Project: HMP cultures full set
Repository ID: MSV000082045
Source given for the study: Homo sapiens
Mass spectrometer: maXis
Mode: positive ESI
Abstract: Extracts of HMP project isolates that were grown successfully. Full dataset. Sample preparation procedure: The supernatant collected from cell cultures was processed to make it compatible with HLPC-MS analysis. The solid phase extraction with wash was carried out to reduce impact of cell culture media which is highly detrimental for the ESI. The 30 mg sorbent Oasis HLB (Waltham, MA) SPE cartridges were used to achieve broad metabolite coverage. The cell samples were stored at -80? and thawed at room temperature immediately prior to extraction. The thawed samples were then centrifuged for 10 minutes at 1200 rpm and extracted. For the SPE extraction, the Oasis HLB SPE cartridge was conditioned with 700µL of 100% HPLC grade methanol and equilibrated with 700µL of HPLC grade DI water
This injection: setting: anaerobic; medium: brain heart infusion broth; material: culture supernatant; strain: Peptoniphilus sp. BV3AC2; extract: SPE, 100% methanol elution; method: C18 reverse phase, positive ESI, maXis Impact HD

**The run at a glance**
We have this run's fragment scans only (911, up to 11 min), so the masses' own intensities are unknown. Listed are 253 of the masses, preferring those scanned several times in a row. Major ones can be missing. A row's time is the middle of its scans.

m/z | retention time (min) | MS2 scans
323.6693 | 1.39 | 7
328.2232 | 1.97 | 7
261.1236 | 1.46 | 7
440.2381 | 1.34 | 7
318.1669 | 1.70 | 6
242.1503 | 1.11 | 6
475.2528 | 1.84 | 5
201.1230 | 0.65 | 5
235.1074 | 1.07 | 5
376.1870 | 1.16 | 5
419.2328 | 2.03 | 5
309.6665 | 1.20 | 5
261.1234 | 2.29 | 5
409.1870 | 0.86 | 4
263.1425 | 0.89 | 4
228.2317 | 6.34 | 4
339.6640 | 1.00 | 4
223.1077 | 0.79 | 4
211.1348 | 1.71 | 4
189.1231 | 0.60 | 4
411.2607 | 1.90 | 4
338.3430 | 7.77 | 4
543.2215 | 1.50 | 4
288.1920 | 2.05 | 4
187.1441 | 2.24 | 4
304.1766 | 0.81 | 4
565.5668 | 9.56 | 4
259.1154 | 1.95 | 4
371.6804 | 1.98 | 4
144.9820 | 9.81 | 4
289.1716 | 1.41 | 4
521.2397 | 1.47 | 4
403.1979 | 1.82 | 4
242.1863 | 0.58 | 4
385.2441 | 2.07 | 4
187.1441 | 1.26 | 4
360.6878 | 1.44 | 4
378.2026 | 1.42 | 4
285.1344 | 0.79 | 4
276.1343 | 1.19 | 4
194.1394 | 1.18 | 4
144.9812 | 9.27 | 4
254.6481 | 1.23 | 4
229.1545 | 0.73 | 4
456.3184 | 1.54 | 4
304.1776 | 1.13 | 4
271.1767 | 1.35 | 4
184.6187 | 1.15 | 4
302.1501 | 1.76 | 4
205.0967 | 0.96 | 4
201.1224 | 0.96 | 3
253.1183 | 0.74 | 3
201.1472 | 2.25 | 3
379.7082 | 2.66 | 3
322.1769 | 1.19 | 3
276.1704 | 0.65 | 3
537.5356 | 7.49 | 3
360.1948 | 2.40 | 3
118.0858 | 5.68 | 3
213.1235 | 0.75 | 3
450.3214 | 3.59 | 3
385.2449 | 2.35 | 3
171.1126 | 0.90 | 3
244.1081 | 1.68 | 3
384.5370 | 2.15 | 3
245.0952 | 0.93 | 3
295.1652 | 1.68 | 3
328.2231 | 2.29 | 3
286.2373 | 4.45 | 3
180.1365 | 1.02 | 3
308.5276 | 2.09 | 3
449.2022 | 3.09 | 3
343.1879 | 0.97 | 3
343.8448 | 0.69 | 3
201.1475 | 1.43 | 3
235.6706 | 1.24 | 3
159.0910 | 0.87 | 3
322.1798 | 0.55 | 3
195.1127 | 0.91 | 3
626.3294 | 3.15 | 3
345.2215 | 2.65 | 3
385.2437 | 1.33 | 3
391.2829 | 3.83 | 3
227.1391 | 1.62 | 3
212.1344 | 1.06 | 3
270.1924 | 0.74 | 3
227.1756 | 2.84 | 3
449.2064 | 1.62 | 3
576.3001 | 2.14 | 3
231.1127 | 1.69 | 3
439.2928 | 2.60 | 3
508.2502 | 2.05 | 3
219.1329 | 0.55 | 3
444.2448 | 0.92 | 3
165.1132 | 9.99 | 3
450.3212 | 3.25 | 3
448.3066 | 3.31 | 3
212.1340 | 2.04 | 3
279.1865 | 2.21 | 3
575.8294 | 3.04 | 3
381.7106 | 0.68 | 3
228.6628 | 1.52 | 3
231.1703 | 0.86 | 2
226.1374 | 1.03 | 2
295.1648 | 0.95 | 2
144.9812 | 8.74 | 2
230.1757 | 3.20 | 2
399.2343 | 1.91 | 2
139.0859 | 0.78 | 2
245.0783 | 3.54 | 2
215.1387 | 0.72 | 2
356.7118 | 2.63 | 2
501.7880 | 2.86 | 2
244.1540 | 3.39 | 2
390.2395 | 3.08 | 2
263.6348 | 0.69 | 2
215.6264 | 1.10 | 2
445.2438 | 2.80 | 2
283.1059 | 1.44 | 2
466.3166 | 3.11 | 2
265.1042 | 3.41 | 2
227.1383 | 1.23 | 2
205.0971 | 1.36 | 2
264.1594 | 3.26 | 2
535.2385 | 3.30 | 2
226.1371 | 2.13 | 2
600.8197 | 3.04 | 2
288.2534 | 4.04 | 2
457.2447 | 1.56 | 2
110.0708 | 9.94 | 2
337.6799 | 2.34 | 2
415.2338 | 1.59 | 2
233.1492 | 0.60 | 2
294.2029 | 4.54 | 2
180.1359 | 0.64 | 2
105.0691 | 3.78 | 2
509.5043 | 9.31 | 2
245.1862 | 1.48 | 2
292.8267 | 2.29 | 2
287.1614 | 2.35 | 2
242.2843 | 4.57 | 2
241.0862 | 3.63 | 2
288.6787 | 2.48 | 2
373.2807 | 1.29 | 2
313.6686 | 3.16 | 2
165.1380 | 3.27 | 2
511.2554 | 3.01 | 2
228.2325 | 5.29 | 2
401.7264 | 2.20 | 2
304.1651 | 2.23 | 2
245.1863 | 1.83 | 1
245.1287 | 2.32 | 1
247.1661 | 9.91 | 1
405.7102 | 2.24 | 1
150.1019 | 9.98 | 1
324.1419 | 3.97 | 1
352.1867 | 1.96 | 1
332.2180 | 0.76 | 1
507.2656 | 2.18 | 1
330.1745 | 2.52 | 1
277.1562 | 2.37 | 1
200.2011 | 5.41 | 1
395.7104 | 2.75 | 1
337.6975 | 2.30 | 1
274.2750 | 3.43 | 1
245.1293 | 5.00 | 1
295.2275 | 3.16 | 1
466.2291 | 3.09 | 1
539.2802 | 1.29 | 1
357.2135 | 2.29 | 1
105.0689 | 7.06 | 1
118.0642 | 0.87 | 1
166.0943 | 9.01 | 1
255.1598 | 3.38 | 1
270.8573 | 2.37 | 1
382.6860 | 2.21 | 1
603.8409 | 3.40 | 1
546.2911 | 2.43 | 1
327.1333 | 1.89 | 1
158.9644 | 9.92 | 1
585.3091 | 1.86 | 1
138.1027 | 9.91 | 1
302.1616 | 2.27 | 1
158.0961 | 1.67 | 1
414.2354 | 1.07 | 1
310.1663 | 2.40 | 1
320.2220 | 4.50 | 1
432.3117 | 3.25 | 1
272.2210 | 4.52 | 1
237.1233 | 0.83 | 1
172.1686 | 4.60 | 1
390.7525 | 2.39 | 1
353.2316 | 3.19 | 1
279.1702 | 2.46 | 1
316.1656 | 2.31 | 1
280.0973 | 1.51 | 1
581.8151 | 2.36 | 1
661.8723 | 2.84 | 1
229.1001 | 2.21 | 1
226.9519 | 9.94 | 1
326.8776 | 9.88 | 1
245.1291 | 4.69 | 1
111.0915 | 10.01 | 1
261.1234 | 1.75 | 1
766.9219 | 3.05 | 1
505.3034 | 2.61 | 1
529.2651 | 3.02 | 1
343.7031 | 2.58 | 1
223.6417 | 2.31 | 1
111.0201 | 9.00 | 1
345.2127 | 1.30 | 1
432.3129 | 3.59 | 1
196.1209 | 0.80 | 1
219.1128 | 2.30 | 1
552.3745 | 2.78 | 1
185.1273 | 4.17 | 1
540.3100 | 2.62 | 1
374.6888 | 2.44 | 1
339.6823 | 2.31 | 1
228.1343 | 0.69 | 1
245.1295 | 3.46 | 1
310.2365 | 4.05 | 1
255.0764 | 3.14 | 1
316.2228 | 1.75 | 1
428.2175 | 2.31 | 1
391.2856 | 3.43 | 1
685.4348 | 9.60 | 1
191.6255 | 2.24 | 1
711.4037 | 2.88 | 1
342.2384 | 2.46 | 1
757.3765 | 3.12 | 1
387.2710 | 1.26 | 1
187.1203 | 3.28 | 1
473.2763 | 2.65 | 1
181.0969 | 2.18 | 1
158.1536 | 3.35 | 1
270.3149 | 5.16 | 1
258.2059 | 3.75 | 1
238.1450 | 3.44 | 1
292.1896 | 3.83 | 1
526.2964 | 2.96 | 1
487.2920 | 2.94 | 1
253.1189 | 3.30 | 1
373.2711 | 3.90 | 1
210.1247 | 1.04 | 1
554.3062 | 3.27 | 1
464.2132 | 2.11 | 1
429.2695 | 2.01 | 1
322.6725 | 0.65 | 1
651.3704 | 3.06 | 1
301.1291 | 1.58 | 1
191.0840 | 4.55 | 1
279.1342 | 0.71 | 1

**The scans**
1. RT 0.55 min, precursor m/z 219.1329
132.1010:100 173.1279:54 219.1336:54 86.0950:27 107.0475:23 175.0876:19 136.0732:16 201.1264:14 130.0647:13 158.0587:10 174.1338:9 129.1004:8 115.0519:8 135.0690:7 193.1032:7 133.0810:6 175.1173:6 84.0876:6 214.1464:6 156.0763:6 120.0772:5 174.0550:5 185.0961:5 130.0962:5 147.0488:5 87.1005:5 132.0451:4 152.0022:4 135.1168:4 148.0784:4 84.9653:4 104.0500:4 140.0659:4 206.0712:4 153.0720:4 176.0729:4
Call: Tentatively Serylleucine, CC(C)CC(NC(=O)C(N)CO)C(=O)O or a related isomer (C9H18N2O4, [M+H]+). Likely class: Carboxylic acids and derivatives. A better scan would help confirm this.
Assigned peaks: 104.0500 = C7H6N+ | 130.0647 = C9H8N+ | 132.1010 = C6H14NO2+ (C3H5NO2 lost) | 173.1279 = C8H17N2O2+ (CH2O2 lost) | 219.1336 = precursor
Ranked candidates for C9H18N2O4 [M+H]+: Serylleucine, CC(C)CC(NC(=O)C(N)CO)C(=O)O, p=0.46 | CC(C)CC(NC(=O)C(O)CN)C(=O)O, p=0.04 | not listed, p=0.50

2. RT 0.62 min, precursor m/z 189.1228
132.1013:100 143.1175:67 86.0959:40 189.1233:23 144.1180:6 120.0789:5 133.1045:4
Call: Neutral formula C8H16N2O3 ([M+H]+); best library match Gly-Leu, SMILES CC(C)CC(NC(=O)CN)C(=O)O. Stereochemistry is not determined. Belongs to Organic acids and derivatives / Carboxylic acids and derivatives.
Assigned peaks: 86.0959 = C5H12N+ | 132.1013 = C6H14NO2+ (C2H3NO lost) | 143.1175 = C7H15N2O+ (CH2O2 lost) | 189.1233 = precursor

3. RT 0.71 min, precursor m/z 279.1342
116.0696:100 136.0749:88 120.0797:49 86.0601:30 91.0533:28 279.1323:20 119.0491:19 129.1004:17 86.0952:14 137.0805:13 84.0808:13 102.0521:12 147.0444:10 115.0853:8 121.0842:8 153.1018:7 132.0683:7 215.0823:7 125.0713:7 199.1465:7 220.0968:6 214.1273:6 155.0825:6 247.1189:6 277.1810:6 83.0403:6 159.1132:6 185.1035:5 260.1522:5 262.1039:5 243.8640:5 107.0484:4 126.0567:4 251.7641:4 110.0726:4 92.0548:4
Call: Likely tyrosyl-proline, NC(Cc1ccc(O)cc1)C(=O)N1CCCC1C(=O)O or a close isomer (C14H18N2O4, [M+H]+). Likely class: Carboxylic acids and derivatives.
Assigned peaks: 84.0808 = C5H10N+ | 86.0601 = C4H8NO+ | 86.0952 = C5H12N+ | 91.0533 = C7H7+ | 107.0484 = C7H7O+ | 115.0853 = C5H11N2O+ | 116.0696 = C5H10NO2+ | 119.0491 = C8H7O+ | 125.0713 = C6H9N2O+ | 136.0749 = C8H10NO+ | 147.0444 = C9H7O2+ | 153.1018 = C8H13N2O+ | 159.1132 = C7H15N2O2+ | 220.0968 = C12H14NO3+ (C2H5NO lost) | 279.1323 = precursor
Ranked candidates for C14H18N2O4 [M+H]+: tyrosyl-proline, NC(Cc1ccc(O)cc1)C(=O)N1CCCC1C(=O)O, p=0.22 | not listed, p=0.78

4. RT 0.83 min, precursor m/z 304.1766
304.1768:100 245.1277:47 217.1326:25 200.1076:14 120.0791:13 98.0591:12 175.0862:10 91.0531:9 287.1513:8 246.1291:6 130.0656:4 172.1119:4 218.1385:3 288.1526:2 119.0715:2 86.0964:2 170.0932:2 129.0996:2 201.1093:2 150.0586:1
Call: Likely N=C(N)NCCCC1NC(=O)C(Cc2ccccc2)NC1=O or a close isomer (C15H21N5O2, [M+H]+). Likely class: Carboxylic acids and derivatives.
Assigned peaks: 91.0531 = C7H7+ | 98.0591 = C5H8NO+ | 130.0656 = C9H8N+ | 172.1119 = C12H14N+ | 175.0862 = C10H11N2O+ | 217.1326 = C13H17N2O+ (C2H5N3O lost) | 245.1277 = C14H17N2O2+ (CH5N3 lost) | 304.1768 = precursor

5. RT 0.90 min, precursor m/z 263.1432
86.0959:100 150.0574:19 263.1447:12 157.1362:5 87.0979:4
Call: [M+H]+ of H-Ile-Met-OH (C11H22N2O3S); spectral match. CCC(C)C(N)C(=O)NC(CCSC)C(=O)O The spectrum does not separate it from Leu-met (CSCCC(NC(=O)C(N)CC(C)C)C(=O)O). Belongs to Organic acids and derivatives / Carboxylic acids and derivatives.
Assigned peaks: 86.0959 = C5H12N+ | 150.0574 = C5H12NO2S+

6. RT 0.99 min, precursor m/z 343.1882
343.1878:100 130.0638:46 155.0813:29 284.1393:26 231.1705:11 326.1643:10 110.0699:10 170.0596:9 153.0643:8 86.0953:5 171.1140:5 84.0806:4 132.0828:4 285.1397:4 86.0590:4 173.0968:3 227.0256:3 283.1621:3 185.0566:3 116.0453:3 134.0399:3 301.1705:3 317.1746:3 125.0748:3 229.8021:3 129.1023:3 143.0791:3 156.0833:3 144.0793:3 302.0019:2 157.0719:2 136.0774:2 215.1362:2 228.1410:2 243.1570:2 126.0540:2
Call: Tentatively NC(N)=NCCCC1NC(=O)C(Cc2c[nH]c3ccccc23)NC1=O or a related isomer (C17H22N6O2, [M+H]+). Likely class: Indoles and derivatives. A better scan would help confirm this.
Assigned peaks: 84.0806 = C5H10N+ | 86.0590 = C4H8NO+ | 86.0953 = C5H12N+ | 116.0453 = C3H6N3O2+ | 126.0540 = C6H8NO2+ | 129.1023 = C6H13N2O+ | 130.0638 = C9H8N+ | 153.0643 = C5H7N5O+• | 155.0813 = C7H11N2O2+ | 157.0719 = C5H9N4O2+ | 170.0596 = C11H8NO+ | 185.0566 = C8H5N6+ | 284.1393 = C16H18N3O2+ (CH5N3 lost) | 343.1878 = precursor

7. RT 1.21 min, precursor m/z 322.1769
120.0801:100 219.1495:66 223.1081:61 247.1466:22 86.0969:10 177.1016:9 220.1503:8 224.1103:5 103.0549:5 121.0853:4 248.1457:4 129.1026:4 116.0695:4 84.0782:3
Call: Likely Val-Phe-Gly, CC(C)C(N)C(=O)NC(Cc1ccccc1)C(=O)NCC(=O)O or a close isomer (C16H23N3O4, [M+H]+). Likely class: Polypeptides.
Assigned peaks: 86.0969 = C5H12N+ | 129.1026 = C6H13N2O+ | 177.1016 = C10H13N2O+ | 219.1495 = C13H19N2O+

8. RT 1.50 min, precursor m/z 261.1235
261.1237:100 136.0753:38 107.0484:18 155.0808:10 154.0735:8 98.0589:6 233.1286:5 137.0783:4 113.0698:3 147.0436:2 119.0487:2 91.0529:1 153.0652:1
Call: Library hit: cyclo(tyrosyl-prolyl); C14H16N2O3; [M+H]+; O=C1C(Cc2ccc(O)cc2)N=C(O)C2CCCN12. (Organic acids and derivatives / Carboxylic acids and derivatives).
Assigned peaks: 98.0589 = C5H8NO+ | 107.0484 = C7H7O+ hydroxybenzyl | 113.0698 = C5H9N2O+ | 119.0487 = C8H7O+ | 136.0753 = C8H10NO+ tyrosine immonium | 147.0436 = C9H7O2+ | 153.0652 = C7H9N2O2+ from *C1N=C(O)C2CCCN2C1=O | 154.0735 = C7H10N2O2+• | 155.0808 = C7H11N2O2+ from *C1N=C(O)C2CCCN2C1=O | 233.1286 = C13H17N2O2+ (CO lost) | 261.1237 = precursor

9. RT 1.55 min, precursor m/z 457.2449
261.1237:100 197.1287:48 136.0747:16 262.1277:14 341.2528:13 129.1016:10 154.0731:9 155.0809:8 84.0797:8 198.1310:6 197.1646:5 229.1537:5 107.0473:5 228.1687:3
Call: Tentatively Mabetailiamide, CC(C)C1NC(=O)C2CCCN2C(=O)C(Cc2ccc(O)cc2)NC(=O)C2CCCN2C1=O or a related isomer (C24H32N4O5, [M+H]+). Likely class: Carboxylic acids and derivatives.
Assigned peaks: 84.0797 = C5H10N+ | 129.1016 = C6H13N2O+ | 136.0747 = C8H10NO+ | 155.0809 = C7H11N2O2+ | 197.1287 = C10H17N2O2+ | 197.1646 = C11H21N2O+ | 229.1537 = C11H21N2O3+ | 261.1237 = C14H17N2O3+

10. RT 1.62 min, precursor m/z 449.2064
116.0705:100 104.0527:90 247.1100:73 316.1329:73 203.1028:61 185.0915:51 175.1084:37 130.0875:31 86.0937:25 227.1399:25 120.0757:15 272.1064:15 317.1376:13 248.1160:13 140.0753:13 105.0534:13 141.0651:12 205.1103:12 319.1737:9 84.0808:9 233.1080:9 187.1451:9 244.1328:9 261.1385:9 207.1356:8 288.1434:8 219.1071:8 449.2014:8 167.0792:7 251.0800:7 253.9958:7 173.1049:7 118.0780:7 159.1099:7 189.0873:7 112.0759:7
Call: Likely CSCCC(NC(=O)C(NC(=O)C(N)C(C)O)C(C)O)C(=O)N1CCCC1C(=O)O or a close isomer (C18H32N4O7S, [M+H]+). Likely class: Carboxylic acids and derivatives.
Assigned peaks: 84.0808 = C5H10N+ | 104.0527 = C4H10NS+ | 112.0759 = C6H10NO+ | 116.0705 = C5H10NO2+ | 141.0651 = C6H9N2O2+ | 185.0915 = C8H13N2O3+ | 189.0873 = C7H13N2O4+ | 203.1028 = C8H15N2O4+ | 227.1399 = C14H17N3+• | 244.1328 = C15H18NO2+ | 247.1100 = C10H19N2O3S+ | 251.0800 = C7H15N4O4S+ | 272.1064 = C11H18N3O3S+ | 288.1434 = C13H22NO6+ | 319.1737 = C15H27O7+ | 449.2014 = precursor

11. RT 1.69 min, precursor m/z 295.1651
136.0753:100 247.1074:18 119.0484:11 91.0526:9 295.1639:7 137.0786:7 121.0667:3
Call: C15H22N2O4, seen as [M+H]+. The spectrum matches H-Tyr-Leu-OH, C(=O)(O)C(CC(C)C)NC(=O)C(N)Cc1ccc(O)cc1 (MSI level 2). The spectrum does not separate it from H-Tyr-Ile-OH (CCC(C)C(NC(=O)C(N)Cc1ccc(O)cc1)C(=O)O). Compound class: Organic acids and derivatives > Carboxylic acids and derivatives.
Assigned peaks: 119.0484 = C8H7O+ | 136.0753 = C8H10NO+ | 295.1639 = precursor

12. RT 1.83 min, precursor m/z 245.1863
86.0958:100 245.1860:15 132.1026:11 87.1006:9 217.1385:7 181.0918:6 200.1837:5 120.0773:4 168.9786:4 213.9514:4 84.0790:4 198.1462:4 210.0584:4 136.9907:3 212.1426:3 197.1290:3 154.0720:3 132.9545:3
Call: Tentatively Leucylleucine, CC(C)CC(N)C(=O)NC(CC(C)C)C(=O)O or a related isomer (C12H24N2O3, [M+H]+). Likely class: Carboxylic acids and derivatives. A better scan would help confirm this.
Assigned peaks: 86.0958 = C5H12N+ | 245.1860 = precursor
Ranked candidates for C12H24N2O3 [M+H]+: Leucylleucine, CC(C)CC(N)C(=O)NC(CC(C)C)C(=O)O, p=0.35 | H-Leu-Ile-OH, CCC(C)C(NC(=O)C(N)CC(C)C)C(=O)O, p=0.04 | not listed, p=0.61

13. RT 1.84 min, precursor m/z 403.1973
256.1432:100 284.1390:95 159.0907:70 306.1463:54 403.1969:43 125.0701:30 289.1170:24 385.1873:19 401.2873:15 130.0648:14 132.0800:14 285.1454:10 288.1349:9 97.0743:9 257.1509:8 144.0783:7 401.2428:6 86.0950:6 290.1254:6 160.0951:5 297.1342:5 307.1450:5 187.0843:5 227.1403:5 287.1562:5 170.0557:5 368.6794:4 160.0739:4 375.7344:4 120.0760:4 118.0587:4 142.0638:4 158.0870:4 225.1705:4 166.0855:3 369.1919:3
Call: Tentatively CC(O)C(NC(=O)C(Cc1c[nH]c2ccccc12)NC(=O)C1CCCN1)C(=O)O or a related isomer (C20H26N4O5, [M+H]+). Likely class: Carboxylic acids and derivatives.
Assigned peaks: 125.0701 = C6H9N2O+ | 130.0648 = C9H8N+ | 132.0800 = C9H10N+ | 159.0907 = C10H11N2+ | 170.0557 = C6H8N3O3+ | 256.1432 = C15H18N3O+ | 284.1390 = C16H18N3O2+ | 289.1170 = C15H17N2O4+ | 297.1342 = C16H17N4O2+ | 385.1873 = C20H25N4O4+ (H2O lost) | 403.1969 = precursor

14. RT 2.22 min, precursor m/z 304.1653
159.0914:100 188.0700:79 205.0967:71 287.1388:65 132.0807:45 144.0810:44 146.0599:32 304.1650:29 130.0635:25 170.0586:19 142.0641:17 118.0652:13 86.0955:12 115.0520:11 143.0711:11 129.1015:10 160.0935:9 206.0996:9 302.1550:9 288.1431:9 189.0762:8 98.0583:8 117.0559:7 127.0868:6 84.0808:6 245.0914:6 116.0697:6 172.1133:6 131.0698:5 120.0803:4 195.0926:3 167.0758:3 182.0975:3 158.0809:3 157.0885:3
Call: Tentatively tryptophylvaline, CC(C)C(NC(=O)C(N)Cc1c[nH]c2ccccc12)C(=O)O or a related isomer (C16H21N3O3, [M+H]+). Likely class: Carboxylic acids and derivatives.
Assigned peaks: 84.0808 = C5H10N+ | 86.0955 = C5H12N+ | 116.0697 = C5H10NO2+ | 118.0652 = C8H8N+ | 127.0868 = C6H11N2O+ | 129.1015 = C6H13N2O+ | 132.0807 = C9H10N+ | 142.0641 = C10H8N+ | 144.0810 = C10H10N+ | 146.0599 = C9H8NO+ | 159.0914 = C10H11N2+ | 170.0586 = C11H8NO+ | 188.0700 = C11H10NO2+ | 205.0967 = C11H13N2O2+ (C5H9NO lost) | 245.0914 = C13H13N2O3+ (C3H9N lost) | 287.1388 = C16H19N2O3+ (NH3 lost) | 304.1650 = precursor

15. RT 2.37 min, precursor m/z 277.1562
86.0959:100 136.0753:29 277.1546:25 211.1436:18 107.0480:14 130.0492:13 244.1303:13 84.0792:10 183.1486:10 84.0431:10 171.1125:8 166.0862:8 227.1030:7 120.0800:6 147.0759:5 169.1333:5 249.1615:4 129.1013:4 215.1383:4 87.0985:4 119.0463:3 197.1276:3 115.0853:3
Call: Tentatively Cyclo(Tyr-Leu), CC(C)CC1NC(=O)C(Cc2ccc(O)cc2)NC1=O or a related isomer (C15H20N2O3, [M+H]+).
Assigned peaks: 86.0959 = C5H12N+ | 107.0480 = C7H7O+ | 129.1013 = C6H13N2O+ | 130.0492 = C5H8NO3+ | 136.0753 = C8H10NO+ | 147.0759 = C5H11N2O3+ | 166.0862 = C9H12NO2+ | 169.1333 = C9H17N2O+ | 171.1125 = C8H15N2O2+ | 211.1436 = C11H19N2O2+ (C4H2O lost) | 277.1546 = precursor
Ranked candidates for C15H20N2O3 [M+H]+: Cyclo(Tyr-Leu), CC(C)CC1NC(=O)C(Cc2ccc(O)cc2)NC1=O, p=0.43 | CCC(C)C1NC(=O)C(Cc2ccc(O)cc2)NC1=O, p=0.11 | not listed, p=0.46

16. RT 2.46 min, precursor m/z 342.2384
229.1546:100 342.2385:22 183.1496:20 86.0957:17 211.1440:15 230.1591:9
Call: Neutral formula C17H31N3O4 ([M+H]+); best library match diprotin A, SMILES NC(C(=O)N1CCCC1C(=O)NC(C(=O)O)C(C)CC)C(C)CC. Isomers are not excluded. Compound class: Organic acids and derivatives > Carboxylic acids and derivatives.
Assigned peaks: 86.0957 = C5H12N+ | 211.1440 = C11H19N2O2+ | 229.1546 = C11H21N2O3+ | 342.2385 = precursor

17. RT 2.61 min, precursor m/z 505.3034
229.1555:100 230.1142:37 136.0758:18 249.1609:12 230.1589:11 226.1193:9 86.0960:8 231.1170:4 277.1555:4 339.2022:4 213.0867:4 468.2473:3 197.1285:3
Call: Tentatively CCC(C)C(NC(=O)C1CCCN1C(=O)C(NC(=O)C(N)Cc1ccc(O)cc1)C(C)CC)C(=O)O or a related isomer (C26H40N4O6, [M+H]+).
Assigned peaks: 86.0960 = C5H12N+ | 136.0758 = C8H10NO+ | 229.1555 = C14H19N3+•
Ranked candidates for C26H40N4O6 [M+H]+: CCC(C)C(NC(=O)C1CCCN1C(=O)C(NC(=O)C(N)Cc1ccc(O)cc1)C(C)CC)C(=O)O, p=0.38 | CCC(C)C(NC(=O)C1CCCN1C(=O)C(CC(C)C)NC(=O)C(N)Cc1ccc(O)cc1)C(=O)O (in silico), p=0.03 | CCC(C)C(NC(=O)C(N)Cc1ccc(O)cc1)C(=O)N1CCCC1C(=O)NC(CC(C)C)C(=O)O (in silico), p=0.03 | not listed, p=0.56

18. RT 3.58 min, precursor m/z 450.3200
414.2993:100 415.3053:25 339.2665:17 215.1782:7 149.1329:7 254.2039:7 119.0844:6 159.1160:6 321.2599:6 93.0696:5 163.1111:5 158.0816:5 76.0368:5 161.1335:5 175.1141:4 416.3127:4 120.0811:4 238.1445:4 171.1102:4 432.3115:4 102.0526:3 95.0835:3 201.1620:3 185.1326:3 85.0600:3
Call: C26H43NO5, [M+H]+: Glycoursodeoxycholic acid or an isomer (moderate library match). CC(CCC(=O)NCC(=O)O)C1CCC2C3C(O)CC4CC(O)CCC4(C)C3CCC12C The isomer glycodeoxycholic acid (CC(CCC(=O)NCC(=O)O)C1CCC2C3CCC4CC(O)CCC4(C)C3CC(O)C12C) fits about as well. Class: Steroids and steroid derivatives.
Assigned peaks: 93.0696 = C7H9+ | 119.0844 = C9H11+ | 149.1329 = C11H17+ | 158.0816 = C7H12NO3+ | 159.1160 = C12H15+ | 163.1111 = C11H15O+ | 185.1326 = C14H17+ | 215.1782 = C16H23+ | 339.2665 = C24H35O+ | 414.2993 = C26H40NO3+ (2 H2O lost) | 432.3115 = C26H42NO4+ (H2O lost)

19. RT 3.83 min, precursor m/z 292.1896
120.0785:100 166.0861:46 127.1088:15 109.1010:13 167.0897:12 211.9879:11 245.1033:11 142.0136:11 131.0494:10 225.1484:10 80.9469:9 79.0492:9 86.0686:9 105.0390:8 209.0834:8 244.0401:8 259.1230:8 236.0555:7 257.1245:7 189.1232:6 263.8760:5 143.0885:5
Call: Tentatively Phe-C8:0, CCCCCCCC(=O)NC(Cc1ccccc1)C(=O)O or a related isomer (C17H25NO3, [M+H]+). Likely class: Carboxylic acids and derivatives.
Assigned peaks: 109.1010 = C8H13+ | 131.0494 = C9H7O+ | 166.0861 = C9H12NO2+ | 225.1484 = C13H21O3+ (C4H5N lost)
Ranked candidates for C17H25NO3 [M+H]+: Phe-C8:0, CCCCCCCC(=O)NC(Cc1ccccc1)C(=O)O, p=0.36 | CC(C)CCCCC(=O)NC(Cc1ccccc1)C(=O)O (in silico), p=0.03 | not listed, p=0.61

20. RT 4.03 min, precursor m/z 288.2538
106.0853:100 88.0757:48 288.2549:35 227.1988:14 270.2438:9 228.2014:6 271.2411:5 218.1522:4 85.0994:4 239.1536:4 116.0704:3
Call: Tentatively Lauryl diethanolamide, CCCCCCCCCCCC(=O)N(CCO)CCO or a related isomer (C16H33NO3, [M+H]+). A better scan would help confirm this.
Assigned peaks: 88.0757 = C4H10NO+ | 106.0853 = C4H12NO2+ | 227.1988 = C14H27O2+ (C2H7NO lost) | 288.2549 = precursor

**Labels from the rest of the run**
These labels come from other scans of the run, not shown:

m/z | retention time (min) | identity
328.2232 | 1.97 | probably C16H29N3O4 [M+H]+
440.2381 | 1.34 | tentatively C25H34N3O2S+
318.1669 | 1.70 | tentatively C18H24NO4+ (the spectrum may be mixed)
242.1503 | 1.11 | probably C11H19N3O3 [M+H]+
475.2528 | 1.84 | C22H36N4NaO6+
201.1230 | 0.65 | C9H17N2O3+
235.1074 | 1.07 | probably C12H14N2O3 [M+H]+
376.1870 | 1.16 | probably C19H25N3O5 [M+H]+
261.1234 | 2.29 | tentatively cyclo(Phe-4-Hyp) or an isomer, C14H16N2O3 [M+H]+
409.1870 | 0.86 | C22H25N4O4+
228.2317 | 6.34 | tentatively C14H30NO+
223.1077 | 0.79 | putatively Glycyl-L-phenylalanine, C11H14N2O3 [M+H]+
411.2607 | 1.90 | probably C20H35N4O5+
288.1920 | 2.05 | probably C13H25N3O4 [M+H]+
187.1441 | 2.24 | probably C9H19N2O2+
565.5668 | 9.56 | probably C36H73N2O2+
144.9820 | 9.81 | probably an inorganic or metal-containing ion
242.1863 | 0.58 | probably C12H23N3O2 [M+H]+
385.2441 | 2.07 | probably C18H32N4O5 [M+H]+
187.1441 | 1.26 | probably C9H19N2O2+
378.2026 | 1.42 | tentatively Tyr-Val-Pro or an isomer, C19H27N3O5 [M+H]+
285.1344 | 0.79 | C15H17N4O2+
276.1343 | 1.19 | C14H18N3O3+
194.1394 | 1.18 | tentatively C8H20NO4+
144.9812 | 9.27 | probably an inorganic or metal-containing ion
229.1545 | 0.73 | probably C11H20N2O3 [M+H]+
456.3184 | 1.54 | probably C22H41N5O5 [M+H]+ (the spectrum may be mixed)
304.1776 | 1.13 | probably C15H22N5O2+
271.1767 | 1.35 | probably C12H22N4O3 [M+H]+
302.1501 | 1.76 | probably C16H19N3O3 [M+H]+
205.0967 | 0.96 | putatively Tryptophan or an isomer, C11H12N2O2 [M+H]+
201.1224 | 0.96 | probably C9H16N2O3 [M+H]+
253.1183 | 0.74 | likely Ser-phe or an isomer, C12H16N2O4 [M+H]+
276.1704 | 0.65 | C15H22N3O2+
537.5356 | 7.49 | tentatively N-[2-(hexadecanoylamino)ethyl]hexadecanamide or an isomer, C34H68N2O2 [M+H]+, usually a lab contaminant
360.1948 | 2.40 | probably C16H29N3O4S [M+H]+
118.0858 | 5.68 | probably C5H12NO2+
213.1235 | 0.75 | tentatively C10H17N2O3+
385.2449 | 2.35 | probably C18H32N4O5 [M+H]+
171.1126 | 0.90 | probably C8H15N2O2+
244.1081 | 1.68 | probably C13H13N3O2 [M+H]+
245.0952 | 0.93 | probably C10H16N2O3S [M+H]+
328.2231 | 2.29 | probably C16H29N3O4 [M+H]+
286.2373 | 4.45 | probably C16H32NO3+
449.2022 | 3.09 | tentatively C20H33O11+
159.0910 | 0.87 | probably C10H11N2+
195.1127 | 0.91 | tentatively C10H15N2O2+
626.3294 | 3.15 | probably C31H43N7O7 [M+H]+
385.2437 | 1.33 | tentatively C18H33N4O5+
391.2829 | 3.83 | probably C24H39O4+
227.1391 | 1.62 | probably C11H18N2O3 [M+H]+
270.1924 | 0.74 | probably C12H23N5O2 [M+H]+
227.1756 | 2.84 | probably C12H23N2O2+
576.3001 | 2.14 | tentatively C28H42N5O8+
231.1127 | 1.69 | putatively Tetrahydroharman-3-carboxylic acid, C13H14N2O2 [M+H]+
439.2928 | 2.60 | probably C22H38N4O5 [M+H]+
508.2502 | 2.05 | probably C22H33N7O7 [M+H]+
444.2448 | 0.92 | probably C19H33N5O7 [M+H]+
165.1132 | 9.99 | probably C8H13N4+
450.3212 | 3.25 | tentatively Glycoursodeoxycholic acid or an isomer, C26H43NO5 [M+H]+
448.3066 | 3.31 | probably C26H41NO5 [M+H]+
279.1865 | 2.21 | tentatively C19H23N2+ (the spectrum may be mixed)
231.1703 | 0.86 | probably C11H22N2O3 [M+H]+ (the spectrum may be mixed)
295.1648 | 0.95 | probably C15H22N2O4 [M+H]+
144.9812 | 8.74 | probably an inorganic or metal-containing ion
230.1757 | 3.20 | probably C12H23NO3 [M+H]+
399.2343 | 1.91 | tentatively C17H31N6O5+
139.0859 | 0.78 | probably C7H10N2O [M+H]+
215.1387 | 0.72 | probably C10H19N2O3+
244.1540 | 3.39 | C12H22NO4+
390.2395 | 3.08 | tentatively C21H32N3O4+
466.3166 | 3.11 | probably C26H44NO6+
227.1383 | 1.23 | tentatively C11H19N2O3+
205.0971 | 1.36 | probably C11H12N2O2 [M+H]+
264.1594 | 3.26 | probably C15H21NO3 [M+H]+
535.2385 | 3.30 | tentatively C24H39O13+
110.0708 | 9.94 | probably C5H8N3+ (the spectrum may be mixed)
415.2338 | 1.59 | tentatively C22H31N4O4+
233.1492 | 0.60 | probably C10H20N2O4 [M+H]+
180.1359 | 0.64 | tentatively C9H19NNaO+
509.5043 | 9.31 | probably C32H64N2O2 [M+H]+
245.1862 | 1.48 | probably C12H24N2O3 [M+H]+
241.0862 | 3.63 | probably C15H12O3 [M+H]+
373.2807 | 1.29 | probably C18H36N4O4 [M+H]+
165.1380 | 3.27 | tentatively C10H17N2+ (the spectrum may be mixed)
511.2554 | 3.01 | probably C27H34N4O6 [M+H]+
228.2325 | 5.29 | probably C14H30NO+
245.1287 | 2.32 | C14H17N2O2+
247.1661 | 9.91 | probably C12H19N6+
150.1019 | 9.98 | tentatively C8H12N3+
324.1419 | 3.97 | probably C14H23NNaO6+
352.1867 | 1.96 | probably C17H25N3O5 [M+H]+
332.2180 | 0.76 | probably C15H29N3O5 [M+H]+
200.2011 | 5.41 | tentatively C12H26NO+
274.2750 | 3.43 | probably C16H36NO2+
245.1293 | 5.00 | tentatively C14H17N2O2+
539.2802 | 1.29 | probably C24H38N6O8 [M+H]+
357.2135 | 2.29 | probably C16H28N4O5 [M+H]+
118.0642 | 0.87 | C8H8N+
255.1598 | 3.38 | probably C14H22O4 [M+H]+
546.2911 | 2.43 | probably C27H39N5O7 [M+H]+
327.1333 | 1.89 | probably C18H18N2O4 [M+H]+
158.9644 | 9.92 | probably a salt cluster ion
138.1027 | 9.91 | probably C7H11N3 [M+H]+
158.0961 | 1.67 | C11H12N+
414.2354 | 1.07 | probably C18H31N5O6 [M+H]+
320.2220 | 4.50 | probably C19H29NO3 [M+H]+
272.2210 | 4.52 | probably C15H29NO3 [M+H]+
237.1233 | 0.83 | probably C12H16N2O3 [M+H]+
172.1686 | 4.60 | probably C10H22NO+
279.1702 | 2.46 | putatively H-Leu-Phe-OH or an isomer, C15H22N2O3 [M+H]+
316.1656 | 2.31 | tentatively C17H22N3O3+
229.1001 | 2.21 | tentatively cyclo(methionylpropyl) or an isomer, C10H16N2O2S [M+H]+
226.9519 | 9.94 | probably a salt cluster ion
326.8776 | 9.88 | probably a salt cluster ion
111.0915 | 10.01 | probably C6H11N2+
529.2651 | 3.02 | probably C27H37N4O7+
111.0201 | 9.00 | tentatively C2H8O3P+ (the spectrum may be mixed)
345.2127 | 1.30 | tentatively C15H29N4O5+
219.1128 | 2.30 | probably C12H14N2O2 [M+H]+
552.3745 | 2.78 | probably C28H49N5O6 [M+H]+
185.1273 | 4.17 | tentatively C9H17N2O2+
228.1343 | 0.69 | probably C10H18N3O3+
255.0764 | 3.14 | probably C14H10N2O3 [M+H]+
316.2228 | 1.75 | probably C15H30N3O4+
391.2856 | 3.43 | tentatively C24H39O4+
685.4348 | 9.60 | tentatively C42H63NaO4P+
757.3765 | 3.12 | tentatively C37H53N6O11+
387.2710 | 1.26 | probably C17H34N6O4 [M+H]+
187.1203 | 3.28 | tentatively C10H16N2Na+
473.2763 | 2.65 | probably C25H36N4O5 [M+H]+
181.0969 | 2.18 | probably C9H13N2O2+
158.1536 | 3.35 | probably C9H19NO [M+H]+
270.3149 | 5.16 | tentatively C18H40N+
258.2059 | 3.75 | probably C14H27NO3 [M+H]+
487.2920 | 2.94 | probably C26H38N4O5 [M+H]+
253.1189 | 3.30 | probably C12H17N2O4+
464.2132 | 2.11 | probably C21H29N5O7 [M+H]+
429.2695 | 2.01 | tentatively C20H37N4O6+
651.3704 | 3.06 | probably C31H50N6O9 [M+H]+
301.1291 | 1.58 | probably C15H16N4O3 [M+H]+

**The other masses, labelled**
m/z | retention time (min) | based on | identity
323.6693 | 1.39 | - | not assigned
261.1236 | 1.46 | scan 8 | putatively cyclo(tyrosyl-prolyl), C14H16N2O3 [M+H]+
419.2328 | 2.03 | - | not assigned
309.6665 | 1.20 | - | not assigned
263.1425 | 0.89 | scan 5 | putatively H-Ile-Met-OH or an isomer, C11H22N2O3S [M+H]+
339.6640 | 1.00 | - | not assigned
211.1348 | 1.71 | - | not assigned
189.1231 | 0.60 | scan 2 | putatively Gly-Leu or an isomer, C8H16N2O3 [M+H]+
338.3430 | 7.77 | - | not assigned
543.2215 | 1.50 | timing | probably [2M+Na]+ of the molecule that gives 261.1236 (putatively cyclo(tyrosyl-prolyl))
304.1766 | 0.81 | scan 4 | likely N=C(N)NCCCC1NC(=O)C(Cc2ccccc2)NC1=O or an isomer, C15H21N5O2 [M+H]+
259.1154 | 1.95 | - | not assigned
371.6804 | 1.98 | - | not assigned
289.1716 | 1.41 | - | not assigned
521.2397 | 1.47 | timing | probably [2M+H]+ of the molecule that gives 261.1236 (putatively cyclo(tyrosyl-prolyl))
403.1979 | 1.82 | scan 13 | tentatively CC(O)C(NC(=O)C(Cc1c[nH]c2ccccc12)NC(=O)C1CCCN1)C(=O)O or an isomer, C20H26N4O5 [M+H]+
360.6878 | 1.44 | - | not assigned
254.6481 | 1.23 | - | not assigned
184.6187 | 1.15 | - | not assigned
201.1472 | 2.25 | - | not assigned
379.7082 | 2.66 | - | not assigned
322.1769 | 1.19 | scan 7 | likely Val-Phe-Gly or an isomer, C16H23N3O4 [M+H]+
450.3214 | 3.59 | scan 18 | tentatively Glycoursodeoxycholic acid or an isomer, C26H43NO5 [M+H]+
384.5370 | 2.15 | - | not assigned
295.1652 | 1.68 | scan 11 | putatively H-Tyr-Leu-OH or an isomer, C15H22N2O4 [M+H]+
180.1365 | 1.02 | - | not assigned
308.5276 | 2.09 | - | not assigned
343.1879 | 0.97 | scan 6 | tentatively NC(N)=NCCCC1NC(=O)C(Cc2c[nH]c3ccccc23)NC1=O or an isomer, C17H22N6O2 [M+H]+
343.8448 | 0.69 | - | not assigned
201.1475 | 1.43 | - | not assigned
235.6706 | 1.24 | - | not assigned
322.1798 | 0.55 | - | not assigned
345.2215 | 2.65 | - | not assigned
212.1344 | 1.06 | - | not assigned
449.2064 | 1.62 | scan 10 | likely CSCCC(NC(=O)C(NC(=O)C(N)C(C)O)C(C)O)C(=O)N1CCCC1C(=O)O or an isomer, C18H32N4O7S [M+H]+
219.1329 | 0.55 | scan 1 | tentatively Serylleucine or an isomer, C9H18N2O4 [M+H]+
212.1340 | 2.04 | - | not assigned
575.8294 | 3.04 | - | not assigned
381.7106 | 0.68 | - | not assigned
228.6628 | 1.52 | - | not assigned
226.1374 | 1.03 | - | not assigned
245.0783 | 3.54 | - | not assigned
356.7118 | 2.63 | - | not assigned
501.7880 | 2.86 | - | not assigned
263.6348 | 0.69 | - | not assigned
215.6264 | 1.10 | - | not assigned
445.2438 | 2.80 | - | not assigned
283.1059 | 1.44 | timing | probably [M+Na]+ of the molecule that gives 261.1236 (putatively cyclo(tyrosyl-prolyl))
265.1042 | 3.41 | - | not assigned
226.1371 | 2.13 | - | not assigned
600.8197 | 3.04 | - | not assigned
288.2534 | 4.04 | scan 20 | tentatively Lauryl diethanolamide or an isomer, C16H33NO3 [M+H]+, usually a lab contaminant
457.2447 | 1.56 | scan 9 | tentatively Mabetailiamide or an isomer, C24H32N4O5 [M+H]+
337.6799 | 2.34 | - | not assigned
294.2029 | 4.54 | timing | probably [M+Na]+ of the molecule that gives 272.2210 (C15H29NO3)
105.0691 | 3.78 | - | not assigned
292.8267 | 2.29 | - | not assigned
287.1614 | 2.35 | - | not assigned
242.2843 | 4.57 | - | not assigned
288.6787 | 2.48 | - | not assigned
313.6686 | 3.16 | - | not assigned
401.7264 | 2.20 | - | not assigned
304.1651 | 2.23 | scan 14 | tentatively tryptophylvaline or an isomer, C16H21N3O3 [M+H]+
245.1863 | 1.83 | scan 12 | tentatively Leucylleucine or an isomer, C12H24N2O3 [M+H]+
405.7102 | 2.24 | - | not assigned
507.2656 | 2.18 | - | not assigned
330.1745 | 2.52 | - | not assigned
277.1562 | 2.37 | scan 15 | tentatively Cyclo(Tyr-Leu) or an isomer, C15H20N2O3 [M+H]+
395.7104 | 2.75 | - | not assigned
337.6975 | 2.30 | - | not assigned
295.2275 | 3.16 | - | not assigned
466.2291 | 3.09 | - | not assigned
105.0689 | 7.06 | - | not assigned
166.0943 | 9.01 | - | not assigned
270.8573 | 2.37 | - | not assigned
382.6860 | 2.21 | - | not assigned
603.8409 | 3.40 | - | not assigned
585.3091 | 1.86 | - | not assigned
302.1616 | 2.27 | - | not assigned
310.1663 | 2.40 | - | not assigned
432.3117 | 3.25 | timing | probably [M+H-H2O]+ of the molecule that gives 450.3212 (tentatively Glycoursodeoxycholic acid or an isomer)
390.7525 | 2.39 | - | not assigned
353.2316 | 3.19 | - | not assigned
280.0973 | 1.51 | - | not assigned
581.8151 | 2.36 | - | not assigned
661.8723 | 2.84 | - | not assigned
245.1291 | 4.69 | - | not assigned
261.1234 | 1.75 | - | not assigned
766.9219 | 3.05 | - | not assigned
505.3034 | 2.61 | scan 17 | tentatively CCC(C)C(NC(=O)C1CCCN1C(=O)C(NC(=O)C(N)Cc1ccc(O)cc1)C(C)CC)C(=O)O or an isomer, C26H40N4O6 [M+H]+
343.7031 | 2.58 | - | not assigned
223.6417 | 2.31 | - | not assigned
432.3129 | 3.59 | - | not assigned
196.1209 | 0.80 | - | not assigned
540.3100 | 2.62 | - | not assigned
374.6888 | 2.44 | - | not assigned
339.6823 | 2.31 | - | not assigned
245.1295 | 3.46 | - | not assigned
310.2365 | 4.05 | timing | probably [M+Na]+ of the molecule that gives 288.2534 (tentatively Lauryl diethanolamide or an isomer), usually a lab contaminant
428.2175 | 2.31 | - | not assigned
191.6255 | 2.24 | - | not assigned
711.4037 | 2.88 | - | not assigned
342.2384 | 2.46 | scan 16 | putatively diprotin A or an isomer, C17H31N3O4 [M+H]+
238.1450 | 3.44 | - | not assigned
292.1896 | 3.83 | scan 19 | tentatively Phe-C8:0 or an isomer, C17H25NO3 [M+H]+
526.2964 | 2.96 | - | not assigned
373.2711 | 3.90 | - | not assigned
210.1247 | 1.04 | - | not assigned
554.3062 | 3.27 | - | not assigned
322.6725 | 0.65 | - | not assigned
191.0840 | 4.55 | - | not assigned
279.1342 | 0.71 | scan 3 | likely tyrosyl-proline or an isomer, C14H18N2O4 [M+H]+

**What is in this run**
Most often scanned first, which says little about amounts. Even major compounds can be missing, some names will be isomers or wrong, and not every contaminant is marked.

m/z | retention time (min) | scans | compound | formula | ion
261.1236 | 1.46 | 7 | putatively cyclo(tyrosyl-prolyl) | C14H16N2O3 | [M+H]+
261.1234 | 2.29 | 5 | tentatively cyclo(Phe-4-Hyp) or an isomer | C14H16N2O3 | [M+H]+
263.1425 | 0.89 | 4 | putatively H-Ile-Met-OH or an isomer | C11H22N2O3S | [M+H]+
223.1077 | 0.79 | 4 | putatively Glycyl-L-phenylalanine | C11H14N2O3 | [M+H]+
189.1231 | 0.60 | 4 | putatively Gly-Leu or an isomer | C8H16N2O3 | [M+H]+
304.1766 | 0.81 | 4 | likely N=C(N)NCCCC1NC(=O)C(Cc2ccccc2)NC1=O or an isomer | C15H21N5O2 | [M+H]+
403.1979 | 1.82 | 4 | tentatively CC(O)C(NC(=O)C(Cc1c[nH]c2ccccc12)NC(=O)C1CCCN1)C(=O)O or an isomer | C20H26N4O5 | [M+H]+
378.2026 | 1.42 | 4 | tentatively Tyr-Val-Pro or an isomer | C19H27N3O5 | [M+H]+
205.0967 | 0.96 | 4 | putatively Tryptophan or an isomer | C11H12N2O2 | [M+H]+
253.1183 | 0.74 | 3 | likely Ser-phe or an isomer | C12H16N2O4 | [M+H]+
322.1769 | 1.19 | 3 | likely Val-Phe-Gly or an isomer | C16H23N3O4 | [M+H]+
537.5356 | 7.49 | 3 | tentatively N-[2-(hexadecanoylamino)ethyl]hexadecanamide or an isomer, usually a lab contaminant | C34H68N2O2 | [M+H]+
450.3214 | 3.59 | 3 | tentatively Glycoursodeoxycholic acid or an isomer | C26H43NO5 | [M+H]+
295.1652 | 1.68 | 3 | putatively H-Tyr-Leu-OH or an isomer | C15H22N2O4 | [M+H]+
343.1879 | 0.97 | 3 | tentatively NC(N)=NCCCC1NC(=O)C(Cc2c[nH]c3ccccc23)NC1=O or an isomer | C17H22N6O2 | [M+H]+
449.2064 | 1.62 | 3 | likely CSCCC(NC(=O)C(NC(=O)C(N)C(C)O)C(C)O)C(=O)N1CCCC1C(=O)O or an isomer | C18H32N4O7S | [M+H]+
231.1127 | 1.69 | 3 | putatively Tetrahydroharman-3-carboxylic acid | C13H14N2O2 | [M+H]+
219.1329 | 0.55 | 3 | tentatively Serylleucine or an isomer | C9H18N2O4 | [M+H]+
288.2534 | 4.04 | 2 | tentatively Lauryl diethanolamide or an isomer, usually a lab contaminant | C16H33NO3 | [M+H]+
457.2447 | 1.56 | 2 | tentatively Mabetailiamide or an isomer | C24H32N4O5 | [M+H]+
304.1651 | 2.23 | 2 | tentatively tryptophylvaline or an isomer | C16H21N3O3 | [M+H]+
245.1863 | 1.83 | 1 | tentatively Leucylleucine or an isomer | C12H24N2O3 | [M+H]+
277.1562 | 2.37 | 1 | tentatively Cyclo(Tyr-Leu) or an isomer | C15H20N2O3 | [M+H]+
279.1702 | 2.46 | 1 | putatively H-Leu-Phe-OH or an isomer | C15H22N2O3 | [M+H]+
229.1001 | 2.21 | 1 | tentatively cyclo(methionylpropyl) or an isomer | C10H16N2O2S | [M+H]+
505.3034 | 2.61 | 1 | tentatively CCC(C)C(NC(=O)C1CCCN1C(=O)C(NC(=O)C(N)Cc1ccc(O)cc1)C(C)CC)C(=O)O or an isomer | C26H40N4O6 | [M+H]+
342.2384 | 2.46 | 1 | putatively diprotin A or an isomer | C17H31N3O4 | [M+H]+
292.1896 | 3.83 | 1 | tentatively Phe-C8:0 or an isomer | C17H25NO3 | [M+H]+
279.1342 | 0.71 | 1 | likely tyrosyl-proline or an isomer | C14H18N2O4 | [M+H]+